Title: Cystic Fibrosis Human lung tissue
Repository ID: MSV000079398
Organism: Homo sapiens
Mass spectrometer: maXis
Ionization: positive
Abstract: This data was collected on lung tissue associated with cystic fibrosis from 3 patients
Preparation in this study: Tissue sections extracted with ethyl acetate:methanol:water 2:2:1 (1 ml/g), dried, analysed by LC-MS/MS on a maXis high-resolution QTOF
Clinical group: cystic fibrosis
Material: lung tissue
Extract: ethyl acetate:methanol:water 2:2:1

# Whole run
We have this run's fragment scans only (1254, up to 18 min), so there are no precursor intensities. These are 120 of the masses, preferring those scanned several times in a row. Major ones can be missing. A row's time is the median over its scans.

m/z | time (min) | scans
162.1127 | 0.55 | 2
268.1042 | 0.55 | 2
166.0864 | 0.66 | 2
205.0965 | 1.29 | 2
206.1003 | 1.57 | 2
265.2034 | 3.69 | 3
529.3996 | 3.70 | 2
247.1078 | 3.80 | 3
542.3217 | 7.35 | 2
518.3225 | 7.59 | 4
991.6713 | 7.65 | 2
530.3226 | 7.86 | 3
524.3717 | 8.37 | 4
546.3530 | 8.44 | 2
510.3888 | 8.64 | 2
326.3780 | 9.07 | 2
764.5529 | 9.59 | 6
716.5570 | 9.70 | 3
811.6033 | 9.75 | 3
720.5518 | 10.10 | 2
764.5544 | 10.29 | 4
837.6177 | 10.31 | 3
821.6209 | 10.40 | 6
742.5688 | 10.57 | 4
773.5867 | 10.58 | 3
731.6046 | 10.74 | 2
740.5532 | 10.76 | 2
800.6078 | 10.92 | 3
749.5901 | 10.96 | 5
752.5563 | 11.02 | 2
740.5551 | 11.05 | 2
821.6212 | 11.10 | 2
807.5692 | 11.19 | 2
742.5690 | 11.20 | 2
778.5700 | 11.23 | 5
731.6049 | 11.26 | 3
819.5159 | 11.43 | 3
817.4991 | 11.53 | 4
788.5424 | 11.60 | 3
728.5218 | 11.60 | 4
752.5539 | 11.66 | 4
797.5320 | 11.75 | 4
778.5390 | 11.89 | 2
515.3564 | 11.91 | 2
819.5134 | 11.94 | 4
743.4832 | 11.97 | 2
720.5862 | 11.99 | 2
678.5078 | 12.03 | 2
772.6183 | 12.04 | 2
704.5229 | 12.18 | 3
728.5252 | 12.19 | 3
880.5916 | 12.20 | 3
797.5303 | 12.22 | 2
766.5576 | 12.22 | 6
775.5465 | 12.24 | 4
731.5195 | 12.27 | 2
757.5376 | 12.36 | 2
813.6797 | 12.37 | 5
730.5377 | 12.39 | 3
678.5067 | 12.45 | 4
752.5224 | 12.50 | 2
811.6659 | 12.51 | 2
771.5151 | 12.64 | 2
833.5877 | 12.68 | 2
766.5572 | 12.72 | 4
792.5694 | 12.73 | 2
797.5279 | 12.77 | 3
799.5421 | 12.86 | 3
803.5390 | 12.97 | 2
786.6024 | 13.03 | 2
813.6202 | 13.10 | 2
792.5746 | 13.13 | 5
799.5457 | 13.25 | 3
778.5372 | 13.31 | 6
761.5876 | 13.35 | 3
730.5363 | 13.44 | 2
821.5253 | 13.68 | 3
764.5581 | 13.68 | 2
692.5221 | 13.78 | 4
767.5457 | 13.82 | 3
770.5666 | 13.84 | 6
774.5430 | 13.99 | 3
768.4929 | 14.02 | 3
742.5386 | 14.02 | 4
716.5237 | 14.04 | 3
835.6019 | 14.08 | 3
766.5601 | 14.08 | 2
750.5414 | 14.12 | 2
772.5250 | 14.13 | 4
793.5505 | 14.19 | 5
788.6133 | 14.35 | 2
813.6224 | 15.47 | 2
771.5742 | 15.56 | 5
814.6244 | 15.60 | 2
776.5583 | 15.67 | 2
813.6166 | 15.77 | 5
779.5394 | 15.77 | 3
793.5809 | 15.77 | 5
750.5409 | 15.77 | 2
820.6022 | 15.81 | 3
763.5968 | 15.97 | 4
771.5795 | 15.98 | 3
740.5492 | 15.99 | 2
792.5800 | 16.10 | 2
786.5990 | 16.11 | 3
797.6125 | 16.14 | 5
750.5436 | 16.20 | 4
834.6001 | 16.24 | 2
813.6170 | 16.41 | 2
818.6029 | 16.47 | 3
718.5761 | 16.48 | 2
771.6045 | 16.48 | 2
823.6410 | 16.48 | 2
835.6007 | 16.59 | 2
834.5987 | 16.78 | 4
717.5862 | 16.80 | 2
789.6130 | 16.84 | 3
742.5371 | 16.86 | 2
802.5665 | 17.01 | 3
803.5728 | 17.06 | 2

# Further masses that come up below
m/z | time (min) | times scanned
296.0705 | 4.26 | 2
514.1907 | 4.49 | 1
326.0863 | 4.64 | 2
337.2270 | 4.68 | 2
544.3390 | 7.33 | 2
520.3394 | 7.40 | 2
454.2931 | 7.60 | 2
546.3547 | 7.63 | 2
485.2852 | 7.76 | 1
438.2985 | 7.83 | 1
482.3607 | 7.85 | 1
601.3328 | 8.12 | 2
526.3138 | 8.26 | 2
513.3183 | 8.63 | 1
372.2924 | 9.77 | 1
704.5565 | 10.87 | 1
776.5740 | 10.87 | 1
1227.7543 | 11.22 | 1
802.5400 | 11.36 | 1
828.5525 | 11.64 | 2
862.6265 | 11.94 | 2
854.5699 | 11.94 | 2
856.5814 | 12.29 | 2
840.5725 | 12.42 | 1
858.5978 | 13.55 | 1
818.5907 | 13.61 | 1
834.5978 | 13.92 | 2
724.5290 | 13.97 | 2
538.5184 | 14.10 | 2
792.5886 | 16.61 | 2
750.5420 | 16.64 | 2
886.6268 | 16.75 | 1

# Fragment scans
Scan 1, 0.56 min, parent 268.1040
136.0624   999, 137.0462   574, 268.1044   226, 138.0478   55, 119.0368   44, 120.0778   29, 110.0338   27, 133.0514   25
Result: Likely Adenosine, Nc1ncnc2c1ncn2C1OC(CO)C(O)C1O (C10H13N5O4, [M+H]+). Confidence 0.82. Likely class: Purine nucleosides.
Annotated peaks: 136.0624 = C5H6N5+ protonated adenine | 137.0462 = C5H5N4O+ loss of C5H9NO3 | 268.1044 = precursor
Structure candidates for C10H13N5O4 [M+H]+, most likely first: Adenosine, Nc1ncnc2c1ncn2C1OC(CO)C(O)C1O: 0.82 | not listed: 0.18

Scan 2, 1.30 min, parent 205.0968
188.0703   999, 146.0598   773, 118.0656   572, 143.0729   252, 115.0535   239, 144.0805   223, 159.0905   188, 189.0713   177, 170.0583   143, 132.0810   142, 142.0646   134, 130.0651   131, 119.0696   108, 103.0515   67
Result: [M+H]+ of Tryptophan (C11H12N2O2); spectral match. NC(Cc1c[nH]c2ccccc12)C(=O)O. Compound class: Organoheterocyclic compounds > Indoles and derivatives.
Annotated peaks: 115.0535 = C9H7+ loss of C2H6N2O2 | 118.0656 = C8H8N+ loss of C3H5NO2 | 130.0651 = C9H8N+ indolylmethyl (quinolinium) | 132.0810 = C9H10N+ loss of C2H3NO2 | 142.0646 = C10H8N+ loss of CH5NO2 | 144.0805 = C10H10N+ loss of CH3NO2 | 146.0598 = C9H8NO+ loss of C2H5NO | 159.0905 = C10H11N2+ tryptophan immonium | 170.0583 = C11H8NO+ loss of H2O + NH3 | 188.0703 = C11H10NO2+ loss of NH3

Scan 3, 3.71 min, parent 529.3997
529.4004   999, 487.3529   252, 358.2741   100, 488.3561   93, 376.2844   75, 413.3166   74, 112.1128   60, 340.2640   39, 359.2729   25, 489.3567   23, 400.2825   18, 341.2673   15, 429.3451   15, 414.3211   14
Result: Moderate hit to Rocuronium, C12CCC3(C)C(CC([N+]4(CC=C)CCCC4)C3OC(C)=O)C1CCC1CC(O)C(N3CCOCC3)CC12C; C32H53N2O4 as [M]+. The formula is firmer than the structure. (Lipids and lipid-like molecules > Steroids and steroid derivatives).
Annotated peaks: 112.1128 = C7H14N+ | 340.2640 = C23H34NO+ loss of C9H19NO3 | 358.2741 = C23H36NO2+ loss of C9H17NO2 | 376.2844 = C23H38NO3+ loss of C9H15NO | 400.2825 = C25H38NO3+ loss of C7H15NO | 429.3451 = C27H45N2O2+ loss of C5H8O2 | 487.3529 = C29H47N2O4+ loss of C3H6 | 529.4004 = precursor

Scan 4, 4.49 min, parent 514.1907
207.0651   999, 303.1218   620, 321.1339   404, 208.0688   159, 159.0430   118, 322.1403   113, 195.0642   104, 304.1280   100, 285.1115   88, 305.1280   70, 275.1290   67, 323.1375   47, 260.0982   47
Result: [M+NH4]+ of C23H28O12; probably mycophenolic acid acyl glucuronide, COc1c(C)c2c(c(O)c1CC=C(C)CCC(=O)OC1OC(C(=O)O)C(O)C(O)C1O)C(=O)OC2 or a near isomer. Confidence 0.70. Likely class: Organooxygen compounds.
Annotated peaks: 159.0430 = C10H7O2+ | 195.0642 = C10H11O4+ | 207.0651 = C11H11O4+ | 260.0982 = C7H18NO9+ | 275.1290 = C16H19O4+ | 285.1115 = C17H17O4+ | 303.1218 = C17H19O5+ | 321.1339 = C17H21O6+ loss of C6H11NO6

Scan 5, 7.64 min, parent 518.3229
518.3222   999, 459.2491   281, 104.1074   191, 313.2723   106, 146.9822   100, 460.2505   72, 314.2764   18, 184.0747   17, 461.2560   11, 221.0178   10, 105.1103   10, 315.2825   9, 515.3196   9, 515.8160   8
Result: Tentative: LPC 16:0 (C24H50NO7P, [M+Na]+). Compound class: lysophosphatidylcholine.
Annotated peaks: 104.1074 = C5H14NO+ | 313.2723 = C19H37O3+ | 459.2491 = C21H41NaO7P+ loss of C3H9N

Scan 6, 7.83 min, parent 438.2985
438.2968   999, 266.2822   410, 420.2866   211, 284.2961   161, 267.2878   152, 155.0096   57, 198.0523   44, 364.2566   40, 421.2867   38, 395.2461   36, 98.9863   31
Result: Level 3: C21H44NO6P | [M+H]+ | LPE O-16:1 or isomer. Class: ether lysophosphatidylethanolamine.
Annotated peaks: 155.0096 = C3H8O5P+ | 198.0523 = C5H13NO5P+ | 266.2822 = C18H36N+ loss of C3H9O6P | 284.2961 = C18H38NO+ loss of C3H7O5P | 420.2866 = C21H43NO5P+ loss of H2O | 438.2968 = precursor

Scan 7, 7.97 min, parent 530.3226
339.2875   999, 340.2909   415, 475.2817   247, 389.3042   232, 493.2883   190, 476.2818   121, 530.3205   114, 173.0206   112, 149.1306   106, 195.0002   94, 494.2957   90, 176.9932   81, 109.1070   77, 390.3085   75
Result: A weak lead: LPE 22:4, C27H48NO7P, [M+H]+. Confidence 0.54.
Annotated peaks: 173.0206 = C3H10O6P+ | 176.9932 = C5H6O5P+ | 339.2875 = C21H39O3+ loss of C6H10NO4P | 389.3042 = C25H41O3+ loss of C2H8NO4P | 475.2817 = C24H44O7P+ loss of C3H5N | 476.2818 = C23H43NO7P+ loss of C4H6 | 530.3205 = precursor

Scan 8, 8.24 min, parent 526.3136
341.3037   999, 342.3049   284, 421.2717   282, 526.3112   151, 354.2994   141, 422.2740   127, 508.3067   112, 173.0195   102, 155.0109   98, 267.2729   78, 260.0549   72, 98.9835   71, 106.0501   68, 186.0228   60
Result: Probably LPS 18:0, C24H48NO9P, as [M+H]+. Confidence 0.76.
Annotated peaks: 98.9835 = H4O4P+ | 106.0501 = C3H8NO3+ | 173.0195 = C3H10O6P+ | 341.3037 = C21H41O3+ loss of C3H8NO6P | 354.2994 = C21H40NO3+ loss of C3H9O6P | 421.2717 = C21H42O6P+ loss of C3H7NO3 | 508.3067 = C24H47NO8P+ loss of H2O | 526.3112 = precursor

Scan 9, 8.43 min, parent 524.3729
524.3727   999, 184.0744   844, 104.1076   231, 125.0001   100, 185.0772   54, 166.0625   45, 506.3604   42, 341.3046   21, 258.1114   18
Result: lysophosphatidylcholine; LPC 18:0; C26H54NO7P; [M+H]+.
Annotated peaks: 104.1076 = C5H14NO+ | 166.0625 = C5H13NO3P+ | 506.3604 = C26H53NO6P+ loss of H2O | 524.3727 = precursor

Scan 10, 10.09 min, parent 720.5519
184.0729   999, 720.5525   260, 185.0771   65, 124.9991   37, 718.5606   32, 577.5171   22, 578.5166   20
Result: Fragments are those of a phosphatidylcholine. Mass fits PC 31:0, C39H78NO8P, as [M+H]+. Sum composition; the individual chains are not resolved.

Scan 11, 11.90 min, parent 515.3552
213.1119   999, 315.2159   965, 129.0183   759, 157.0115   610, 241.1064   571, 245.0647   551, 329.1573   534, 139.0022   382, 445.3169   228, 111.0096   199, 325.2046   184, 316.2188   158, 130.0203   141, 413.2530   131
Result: Likely Butyryl trihexyl citrate, CCCCCCOC(=O)CC(CC(=O)OCCCCCC)(OC(=O)CCC)C(=O)OCCCCCC (C28H50O8, [M+H]+). Confidence 0.85. Likely class: Carboxylic acids and derivatives.
Annotated peaks: 129.0183 = C5H5O4+ | 157.0115 = C6H5O5+ | 213.1119 = C11H17O4+ | 241.1064 = C12H17O5+ | 245.0647 = C10H13O7+ | 315.2159 = C17H31O5+ | 329.1573 = C16H25O7+ loss of C12H26O | 413.2530 = C22H37O7+ loss of C6H14O | 445.3169 = C24H45O7+ loss of C4H6O
Structure candidates for C28H50O8 [M+H]+, most likely first: Butyryl trihexyl citrate, CCCCCCOC(=O)CC(CC(=O)OCCCCCC)(OC(=O)CCC)C(=O)OCCCCCC: 0.85 | not listed: 0.15

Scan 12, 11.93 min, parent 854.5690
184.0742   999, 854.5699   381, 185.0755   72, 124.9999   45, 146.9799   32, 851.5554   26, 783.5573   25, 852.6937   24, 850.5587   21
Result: [M+H]+ of PC 42:10, C50H80NO8P. Confidence 0.93.

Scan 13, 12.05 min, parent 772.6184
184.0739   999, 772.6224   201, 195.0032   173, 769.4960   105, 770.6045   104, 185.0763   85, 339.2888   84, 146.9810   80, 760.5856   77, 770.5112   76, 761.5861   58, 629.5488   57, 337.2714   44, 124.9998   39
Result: Probably PC O-36:2, C44H86NO7P, as [M+H]+. Confidence 0.76.
Annotated peaks: 195.0032 = C5H8O6P+ | 337.2714 = C21H37O3+ | 339.2888 = C21H39O3+ | 772.6224 = precursor

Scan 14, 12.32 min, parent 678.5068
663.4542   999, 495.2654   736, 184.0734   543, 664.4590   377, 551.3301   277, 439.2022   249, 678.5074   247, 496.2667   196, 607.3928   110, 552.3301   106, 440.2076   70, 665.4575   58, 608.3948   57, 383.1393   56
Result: phosphatidylcholine; PC 28:0; C36H72NO8P; [M+H]+.

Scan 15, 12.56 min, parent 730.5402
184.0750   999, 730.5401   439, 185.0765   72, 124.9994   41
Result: phosphatidylcholine; PC 32:2; C40H76NO8P; [M+H]+.

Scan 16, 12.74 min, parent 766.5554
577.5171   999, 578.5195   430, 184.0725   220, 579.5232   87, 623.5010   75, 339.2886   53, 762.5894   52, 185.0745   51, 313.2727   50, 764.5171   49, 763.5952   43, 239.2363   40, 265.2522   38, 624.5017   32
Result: [M+NH4]+ of PG 34:1, C40H77O10P (rule-based lipid annotation). Only the total of carbons and double bonds is known.
Annotated peaks: 313.2727 = C19H37O3+ | 339.2886 = C21H39O3+ | 577.5171 = C37H69O4+ | 623.5010 = C34H72O7P+ loss of C6H9NO3

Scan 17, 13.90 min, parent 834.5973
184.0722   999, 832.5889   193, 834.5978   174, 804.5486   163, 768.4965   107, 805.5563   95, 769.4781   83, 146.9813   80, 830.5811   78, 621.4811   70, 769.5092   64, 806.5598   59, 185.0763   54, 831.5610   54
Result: [M+H]+ of PC 40:6, C48H84NO8P. Confidence 0.90.
Annotated peaks: 804.5486 = C46H79NO8P+ loss of C2H6 | 834.5978 = precursor

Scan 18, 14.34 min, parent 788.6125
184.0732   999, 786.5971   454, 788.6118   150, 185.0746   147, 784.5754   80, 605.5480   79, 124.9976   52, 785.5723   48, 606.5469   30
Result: Fragments are those of a phosphatidylcholine. Mass fits PC 36:1, C44H86NO8P, as [M+H]+.

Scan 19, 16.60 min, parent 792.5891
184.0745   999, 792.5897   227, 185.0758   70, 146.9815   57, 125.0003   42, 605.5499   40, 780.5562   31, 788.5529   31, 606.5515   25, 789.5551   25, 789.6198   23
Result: [M+H]+ of PC O-38:6, C46H82NO7P. Confidence 0.90.
Annotated peaks: 605.5499 = C39H73O4+ loss of C7H10NO3P | 792.5897 = precursor

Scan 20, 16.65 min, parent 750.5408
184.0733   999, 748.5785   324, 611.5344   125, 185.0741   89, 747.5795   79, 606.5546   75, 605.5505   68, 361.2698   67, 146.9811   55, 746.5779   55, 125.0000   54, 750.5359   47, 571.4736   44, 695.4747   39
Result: [M+H]+ of C40H80NO7PS; a weak lead is palmitoyl monothiophosphatidylcholine, CCCCCCCCCCCCCCCC(=O)OCC(COP(=O)([O-])OCC[N+](C)(C)C)SC(=O)CCCCCCCCCCCCCCC or something close to it. Confidence 0.62. Likely class: Glycerophospholipids.
Annotated peaks: 606.5546 = C35H77NO4P+ loss of C5H4O3S
Structure candidates for C40H80NO7PS [M+H]+, most likely first: palmitoyl monothiophosphatidylcholine, CCCCCCCCCCCCCCCC(=O)OCC(COP(=O)([O-])OCC[N+](C)(C)C)SC(=O)CCCCCCCCCCCCCCC: 0.12 | not listed: 0.88

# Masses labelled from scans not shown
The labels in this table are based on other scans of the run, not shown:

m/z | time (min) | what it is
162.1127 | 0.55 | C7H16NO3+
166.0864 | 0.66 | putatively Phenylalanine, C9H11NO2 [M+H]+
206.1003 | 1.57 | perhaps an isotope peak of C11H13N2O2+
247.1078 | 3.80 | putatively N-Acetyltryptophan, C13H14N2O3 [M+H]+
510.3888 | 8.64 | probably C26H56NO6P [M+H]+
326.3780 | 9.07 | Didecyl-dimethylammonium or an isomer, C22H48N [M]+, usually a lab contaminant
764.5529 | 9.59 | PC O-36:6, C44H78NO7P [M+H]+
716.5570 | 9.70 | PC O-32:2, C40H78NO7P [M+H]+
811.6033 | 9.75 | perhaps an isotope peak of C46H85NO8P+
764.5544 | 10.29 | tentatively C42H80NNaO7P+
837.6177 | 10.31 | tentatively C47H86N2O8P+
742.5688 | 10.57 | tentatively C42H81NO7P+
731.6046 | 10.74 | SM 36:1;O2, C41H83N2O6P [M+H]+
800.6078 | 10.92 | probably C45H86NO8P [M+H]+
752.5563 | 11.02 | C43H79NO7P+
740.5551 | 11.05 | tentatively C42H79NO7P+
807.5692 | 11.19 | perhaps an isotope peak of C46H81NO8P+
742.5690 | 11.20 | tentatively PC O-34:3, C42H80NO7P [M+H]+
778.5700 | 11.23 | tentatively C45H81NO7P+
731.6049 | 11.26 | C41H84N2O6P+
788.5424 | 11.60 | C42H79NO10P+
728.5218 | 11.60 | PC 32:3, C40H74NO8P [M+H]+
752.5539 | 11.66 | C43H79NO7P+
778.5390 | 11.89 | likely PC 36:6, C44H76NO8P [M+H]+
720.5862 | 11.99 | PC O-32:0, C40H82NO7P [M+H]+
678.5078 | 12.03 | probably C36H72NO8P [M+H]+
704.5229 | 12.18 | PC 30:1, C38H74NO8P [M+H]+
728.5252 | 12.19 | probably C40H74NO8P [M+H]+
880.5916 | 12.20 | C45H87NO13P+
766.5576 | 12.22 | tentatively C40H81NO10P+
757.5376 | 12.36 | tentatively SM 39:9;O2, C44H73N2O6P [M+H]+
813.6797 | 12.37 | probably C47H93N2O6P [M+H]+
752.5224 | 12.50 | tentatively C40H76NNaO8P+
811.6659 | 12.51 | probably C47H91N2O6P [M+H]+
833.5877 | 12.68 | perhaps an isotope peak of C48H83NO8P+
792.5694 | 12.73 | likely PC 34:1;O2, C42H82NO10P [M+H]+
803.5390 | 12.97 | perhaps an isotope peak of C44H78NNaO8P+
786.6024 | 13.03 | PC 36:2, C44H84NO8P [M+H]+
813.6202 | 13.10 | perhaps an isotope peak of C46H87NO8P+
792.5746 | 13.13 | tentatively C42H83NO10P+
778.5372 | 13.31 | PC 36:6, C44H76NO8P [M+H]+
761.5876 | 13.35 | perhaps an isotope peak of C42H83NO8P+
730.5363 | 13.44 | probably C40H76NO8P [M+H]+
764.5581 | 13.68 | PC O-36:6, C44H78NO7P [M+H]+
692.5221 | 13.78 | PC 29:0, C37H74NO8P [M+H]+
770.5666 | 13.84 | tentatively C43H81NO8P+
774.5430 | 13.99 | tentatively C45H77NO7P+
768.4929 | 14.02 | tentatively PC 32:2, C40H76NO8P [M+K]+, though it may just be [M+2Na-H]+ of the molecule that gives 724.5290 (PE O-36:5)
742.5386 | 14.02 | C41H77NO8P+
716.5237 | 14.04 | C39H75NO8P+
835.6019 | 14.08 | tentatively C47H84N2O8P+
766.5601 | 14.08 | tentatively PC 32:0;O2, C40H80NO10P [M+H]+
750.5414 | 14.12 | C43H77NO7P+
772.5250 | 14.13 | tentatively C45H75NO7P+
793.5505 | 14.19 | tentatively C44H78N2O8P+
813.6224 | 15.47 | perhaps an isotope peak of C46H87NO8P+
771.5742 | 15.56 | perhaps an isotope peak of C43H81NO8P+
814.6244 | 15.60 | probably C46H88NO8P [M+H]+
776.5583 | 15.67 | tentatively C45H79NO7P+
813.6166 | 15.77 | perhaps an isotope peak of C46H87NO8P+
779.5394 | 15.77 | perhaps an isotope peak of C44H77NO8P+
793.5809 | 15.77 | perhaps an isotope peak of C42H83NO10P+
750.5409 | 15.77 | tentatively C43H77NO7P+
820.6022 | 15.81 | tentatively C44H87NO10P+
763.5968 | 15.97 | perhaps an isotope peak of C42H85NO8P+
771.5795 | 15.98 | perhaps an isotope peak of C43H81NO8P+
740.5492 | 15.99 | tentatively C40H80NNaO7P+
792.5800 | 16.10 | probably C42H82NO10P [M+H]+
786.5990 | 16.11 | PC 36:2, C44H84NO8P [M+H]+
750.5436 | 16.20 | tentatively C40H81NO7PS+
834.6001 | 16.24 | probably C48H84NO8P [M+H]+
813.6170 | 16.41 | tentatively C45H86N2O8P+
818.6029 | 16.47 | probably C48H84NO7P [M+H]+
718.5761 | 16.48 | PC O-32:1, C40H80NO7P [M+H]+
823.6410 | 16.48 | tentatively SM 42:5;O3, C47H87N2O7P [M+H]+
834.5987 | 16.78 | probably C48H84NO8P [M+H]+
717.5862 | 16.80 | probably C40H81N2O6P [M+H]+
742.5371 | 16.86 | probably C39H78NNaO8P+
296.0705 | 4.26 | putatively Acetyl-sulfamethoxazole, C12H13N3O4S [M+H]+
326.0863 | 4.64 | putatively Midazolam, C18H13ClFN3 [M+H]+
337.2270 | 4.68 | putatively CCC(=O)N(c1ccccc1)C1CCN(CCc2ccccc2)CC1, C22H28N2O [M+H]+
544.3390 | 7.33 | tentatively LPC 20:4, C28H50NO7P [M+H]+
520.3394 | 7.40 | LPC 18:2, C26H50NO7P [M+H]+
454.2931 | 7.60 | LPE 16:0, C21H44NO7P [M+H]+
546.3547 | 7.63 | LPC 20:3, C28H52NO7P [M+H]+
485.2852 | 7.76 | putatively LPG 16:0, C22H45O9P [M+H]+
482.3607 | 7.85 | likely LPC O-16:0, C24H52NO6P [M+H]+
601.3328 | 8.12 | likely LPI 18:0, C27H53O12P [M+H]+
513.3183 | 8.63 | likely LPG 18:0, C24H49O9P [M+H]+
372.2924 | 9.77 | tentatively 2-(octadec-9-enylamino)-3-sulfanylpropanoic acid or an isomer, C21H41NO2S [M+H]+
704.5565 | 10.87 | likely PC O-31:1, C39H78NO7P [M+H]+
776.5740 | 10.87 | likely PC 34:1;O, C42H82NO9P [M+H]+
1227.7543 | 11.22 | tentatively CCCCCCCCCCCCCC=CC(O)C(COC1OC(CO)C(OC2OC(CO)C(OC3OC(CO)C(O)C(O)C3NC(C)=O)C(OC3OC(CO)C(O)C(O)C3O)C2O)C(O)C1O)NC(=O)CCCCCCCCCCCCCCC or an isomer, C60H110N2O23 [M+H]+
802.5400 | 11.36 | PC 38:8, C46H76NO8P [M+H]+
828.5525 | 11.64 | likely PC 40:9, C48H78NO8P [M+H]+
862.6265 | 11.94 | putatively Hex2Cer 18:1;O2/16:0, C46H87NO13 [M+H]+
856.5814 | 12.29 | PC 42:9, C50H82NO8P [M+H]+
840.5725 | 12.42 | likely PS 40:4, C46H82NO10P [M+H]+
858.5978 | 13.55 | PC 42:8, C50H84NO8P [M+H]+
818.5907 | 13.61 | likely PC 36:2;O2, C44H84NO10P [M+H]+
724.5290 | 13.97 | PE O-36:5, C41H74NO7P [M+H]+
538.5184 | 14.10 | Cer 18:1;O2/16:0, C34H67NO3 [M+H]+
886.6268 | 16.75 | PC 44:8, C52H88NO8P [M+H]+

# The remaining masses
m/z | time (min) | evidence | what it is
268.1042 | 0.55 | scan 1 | likely Adenosine, C10H13N5O4 [M+H]+
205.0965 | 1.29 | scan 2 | putatively Tryptophan, C11H12N2O2 [M+H]+
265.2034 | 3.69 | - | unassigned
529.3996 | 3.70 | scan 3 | tentatively Rocuronium or an isomer, C32H53N2O4 [M]+
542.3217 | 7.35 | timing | probably [M+Na]+ of the molecule that gives 520.3394 (LPC 18:2)
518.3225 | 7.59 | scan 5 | tentatively LPC 16:0 or an isomer, C24H50NO7P [M+Na]+
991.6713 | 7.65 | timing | probably [2M+H]+ of the molecule that gives 518.3225 (tentatively LPC 16:0 or an isomer)
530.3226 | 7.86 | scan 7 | tentatively LPE 22:4, C27H48NO7P [M+H]+
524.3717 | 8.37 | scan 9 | LPC 18:0, C26H54NO7P [M+H]+
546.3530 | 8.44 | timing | probably [M+Na]+ of the molecule that gives 524.3717 (LPC 18:0)
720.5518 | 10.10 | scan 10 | PC 31:0, C39H78NO8P [M+H]+
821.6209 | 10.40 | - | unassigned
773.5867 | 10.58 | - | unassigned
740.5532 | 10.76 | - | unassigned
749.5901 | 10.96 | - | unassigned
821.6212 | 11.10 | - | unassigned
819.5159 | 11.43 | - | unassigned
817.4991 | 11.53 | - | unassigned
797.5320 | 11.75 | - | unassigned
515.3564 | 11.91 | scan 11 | likely Butyryl trihexyl citrate, C28H50O8 [M+H]+, usually a lab contaminant
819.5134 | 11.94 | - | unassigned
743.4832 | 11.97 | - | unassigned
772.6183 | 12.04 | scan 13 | likely PC O-36:2, C44H86NO7P [M+H]+
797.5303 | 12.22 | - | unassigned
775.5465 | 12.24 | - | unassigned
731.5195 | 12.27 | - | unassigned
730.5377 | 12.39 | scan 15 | PC 32:2, C40H76NO8P [M+H]+
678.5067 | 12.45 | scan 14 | PC 28:0, C36H72NO8P [M+H]+
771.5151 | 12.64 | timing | probably [M+Na]+ of the molecule that gives 766.5572 (PG 34:1 or its isomer BMP)
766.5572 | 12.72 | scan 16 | PG 34:1 or its isomer BMP, C40H77O10P [M+NH4]+
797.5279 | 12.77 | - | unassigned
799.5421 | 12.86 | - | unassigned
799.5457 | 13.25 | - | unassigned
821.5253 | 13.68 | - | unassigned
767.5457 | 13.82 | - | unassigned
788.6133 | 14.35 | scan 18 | PC 36:1, C44H86NO8P [M+H]+
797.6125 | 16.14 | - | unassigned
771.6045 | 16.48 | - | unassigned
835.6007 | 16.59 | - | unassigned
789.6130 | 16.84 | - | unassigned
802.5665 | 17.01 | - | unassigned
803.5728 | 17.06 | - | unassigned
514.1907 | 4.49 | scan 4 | likely mycophenolic acid acyl glucuronide or an isomer, C23H28O12 [M+NH4]+
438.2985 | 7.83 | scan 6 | tentatively LPE O-16:1 or an isomer, C21H44NO6P [M+H]+
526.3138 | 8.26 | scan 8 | likely LPS 18:0, C24H48NO9P [M+H]+
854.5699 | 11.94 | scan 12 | PC 42:10, C50H80NO8P [M+H]+
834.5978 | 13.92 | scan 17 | PC 40:6, C48H84NO8P [M+H]+
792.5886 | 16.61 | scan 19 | PC O-38:6, C46H82NO7P [M+H]+
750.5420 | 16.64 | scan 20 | tentatively palmitoyl monothiophosphatidylcholine or an isomer, C40H80NO7PS [M+H]+

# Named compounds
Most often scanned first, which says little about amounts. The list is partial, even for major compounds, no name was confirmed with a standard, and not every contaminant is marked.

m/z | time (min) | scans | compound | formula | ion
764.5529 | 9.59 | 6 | PC O-36:6 | C44H78NO7P | [M+H]+
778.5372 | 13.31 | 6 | PC 36:6 | C44H76NO8P | [M+H]+
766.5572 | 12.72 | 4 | PG 34:1 or its isomer BMP | C40H77O10P | [M+NH4]+
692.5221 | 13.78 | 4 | PC 29:0 | C37H74NO8P | [M+H]+
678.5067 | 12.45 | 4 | PC 28:0 | C36H72NO8P | [M+H]+
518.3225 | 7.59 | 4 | tentatively LPC 16:0 or an isomer | C24H50NO7P | [M+Na]+
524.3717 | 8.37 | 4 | LPC 18:0 | C26H54NO7P | [M+H]+
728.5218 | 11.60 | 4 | PC 32:3 | C40H74NO8P | [M+H]+
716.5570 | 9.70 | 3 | PC O-32:2 | C40H78NO7P | [M+H]+
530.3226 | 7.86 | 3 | tentatively LPE 22:4 | C27H48NO7P | [M+H]+
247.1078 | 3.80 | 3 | putatively N-Acetyltryptophan | C13H14N2O3 | [M+H]+
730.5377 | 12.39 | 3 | PC 32:2 | C40H76NO8P | [M+H]+
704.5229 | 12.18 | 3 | PC 30:1 | C38H74NO8P | [M+H]+
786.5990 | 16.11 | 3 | PC 36:2 | C44H84NO8P | [M+H]+
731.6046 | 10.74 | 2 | SM 36:1;O2 | C41H83N2O6P | [M+H]+
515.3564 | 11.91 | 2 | likely Butyryl trihexyl citrate, usually a lab contaminant | C28H50O8 | [M+H]+
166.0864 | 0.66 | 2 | putatively Phenylalanine | C9H11NO2 | [M+H]+
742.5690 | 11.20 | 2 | tentatively PC O-34:3 | C42H80NO7P | [M+H]+
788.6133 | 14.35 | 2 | PC 36:1 | C44H86NO8P | [M+H]+
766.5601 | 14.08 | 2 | tentatively PC 32:0;O2 | C40H80NO10P | [M+H]+
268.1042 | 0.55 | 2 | likely Adenosine | C10H13N5O4 | [M+H]+
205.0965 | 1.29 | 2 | putatively Tryptophan | C11H12N2O2 | [M+H]+
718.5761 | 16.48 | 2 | PC O-32:1 | C40H80NO7P | [M+H]+
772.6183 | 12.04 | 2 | likely PC O-36:2 | C44H86NO7P | [M+H]+
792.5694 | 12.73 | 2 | likely PC 34:1;O2 | C42H82NO10P | [M+H]+
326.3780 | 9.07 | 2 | Didecyl-dimethylammonium or an isomer, usually a lab contaminant | C22H48N | [M]+
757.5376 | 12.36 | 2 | tentatively SM 39:9;O2 | C44H73N2O6P | [M+H]+
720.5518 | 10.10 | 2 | PC 31:0 | C39H78NO8P | [M+H]+
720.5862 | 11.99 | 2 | PC O-32:0 | C40H82NO7P | [M+H]+
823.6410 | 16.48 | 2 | tentatively SM 42:5;O3 | C47H87N2O7P | [M+H]+
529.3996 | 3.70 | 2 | tentatively Rocuronium or an isomer | C32H53N2O4 | [M]+
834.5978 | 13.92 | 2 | PC 40:6 | C48H84NO8P | [M+H]+
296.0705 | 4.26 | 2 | putatively Acetyl-sulfamethoxazole | C12H13N3O4S | [M+H]+
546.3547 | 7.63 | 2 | LPC 20:3 | C28H52NO7P | [M+H]+
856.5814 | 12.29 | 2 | PC 42:9 | C50H82NO8P | [M+H]+
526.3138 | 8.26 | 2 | likely LPS 18:0 | C24H48NO9P | [M+H]+
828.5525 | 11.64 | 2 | likely PC 40:9 | C48H78NO8P | [M+H]+
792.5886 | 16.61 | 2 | PC O-38:6 | C46H82NO7P | [M+H]+
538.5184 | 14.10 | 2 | Cer 18:1;O2/16:0 | C34H67NO3 | [M+H]+
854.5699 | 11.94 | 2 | PC 42:10 | C50H80NO8P | [M+H]+
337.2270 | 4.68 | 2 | putatively CCC(=O)N(c1ccccc1)C1CCN(CCc2ccccc2)CC1 | C22H28N2O | [M+H]+
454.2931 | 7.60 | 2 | LPE 16:0 | C21H44NO7P | [M+H]+
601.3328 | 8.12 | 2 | likely LPI 18:0 | C27H53O12P | [M+H]+
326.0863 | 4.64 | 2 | putatively Midazolam | C18H13ClFN3 | [M+H]+
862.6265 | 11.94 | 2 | putatively Hex2Cer 18:1;O2/16:0 | C46H87NO13 | [M+H]+
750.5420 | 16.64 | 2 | tentatively palmitoyl monothiophosphatidylcholine or an isomer | C40H80NO7PS | [M+H]+
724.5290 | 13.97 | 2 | PE O-36:5 | C41H74NO7P | [M+H]+
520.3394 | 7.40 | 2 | LPC 18:2 | C26H50NO7P | [M+H]+
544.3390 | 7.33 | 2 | tentatively LPC 20:4 | C28H50NO7P | [M+H]+
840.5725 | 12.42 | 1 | likely PS 40:4 | C46H82NO10P | [M+H]+
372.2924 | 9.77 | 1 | tentatively 2-(octadec-9-enylamino)-3-sulfanylpropanoic acid or an isomer | C21H41NO2S | [M+H]+
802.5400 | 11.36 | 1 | PC 38:8 | C46H76NO8P | [M+H]+
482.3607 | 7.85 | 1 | likely LPC O-16:0 | C24H52NO6P | [M+H]+
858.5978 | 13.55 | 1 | PC 42:8 | C50H84NO8P | [M+H]+
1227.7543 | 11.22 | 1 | tentatively CCCCCCCCCCCCCC=CC(O)C(COC1OC(CO)C(OC2OC(CO)C(OC3OC(CO)C(O)C(O)C3NC(C)=O)C(OC3OC(CO)C(O)C(O)C3O)C2O)C(O)C1O)NC(=O)CCCCCCCCCCCCCCC or an isomer | C60H110N2O23 | [M+H]+
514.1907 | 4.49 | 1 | likely mycophenolic acid acyl glucuronide or an isomer | C23H28O12 | [M+NH4]+
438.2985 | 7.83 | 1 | tentatively LPE O-16:1 or an isomer | C21H44NO6P | [M+H]+
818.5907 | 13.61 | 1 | likely PC 36:2;O2 | C44H84NO10P | [M+H]+
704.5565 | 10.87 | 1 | likely PC O-31:1 | C39H78NO7P | [M+H]+
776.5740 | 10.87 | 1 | likely PC 34:1;O | C42H82NO9P | [M+H]+
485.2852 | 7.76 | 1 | putatively LPG 16:0 | C22H45O9P | [M+H]+
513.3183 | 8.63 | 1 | likely LPG 18:0 | C24H49O9P | [M+H]+
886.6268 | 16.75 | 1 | PC 44:8 | C52H88NO8P | [M+H]+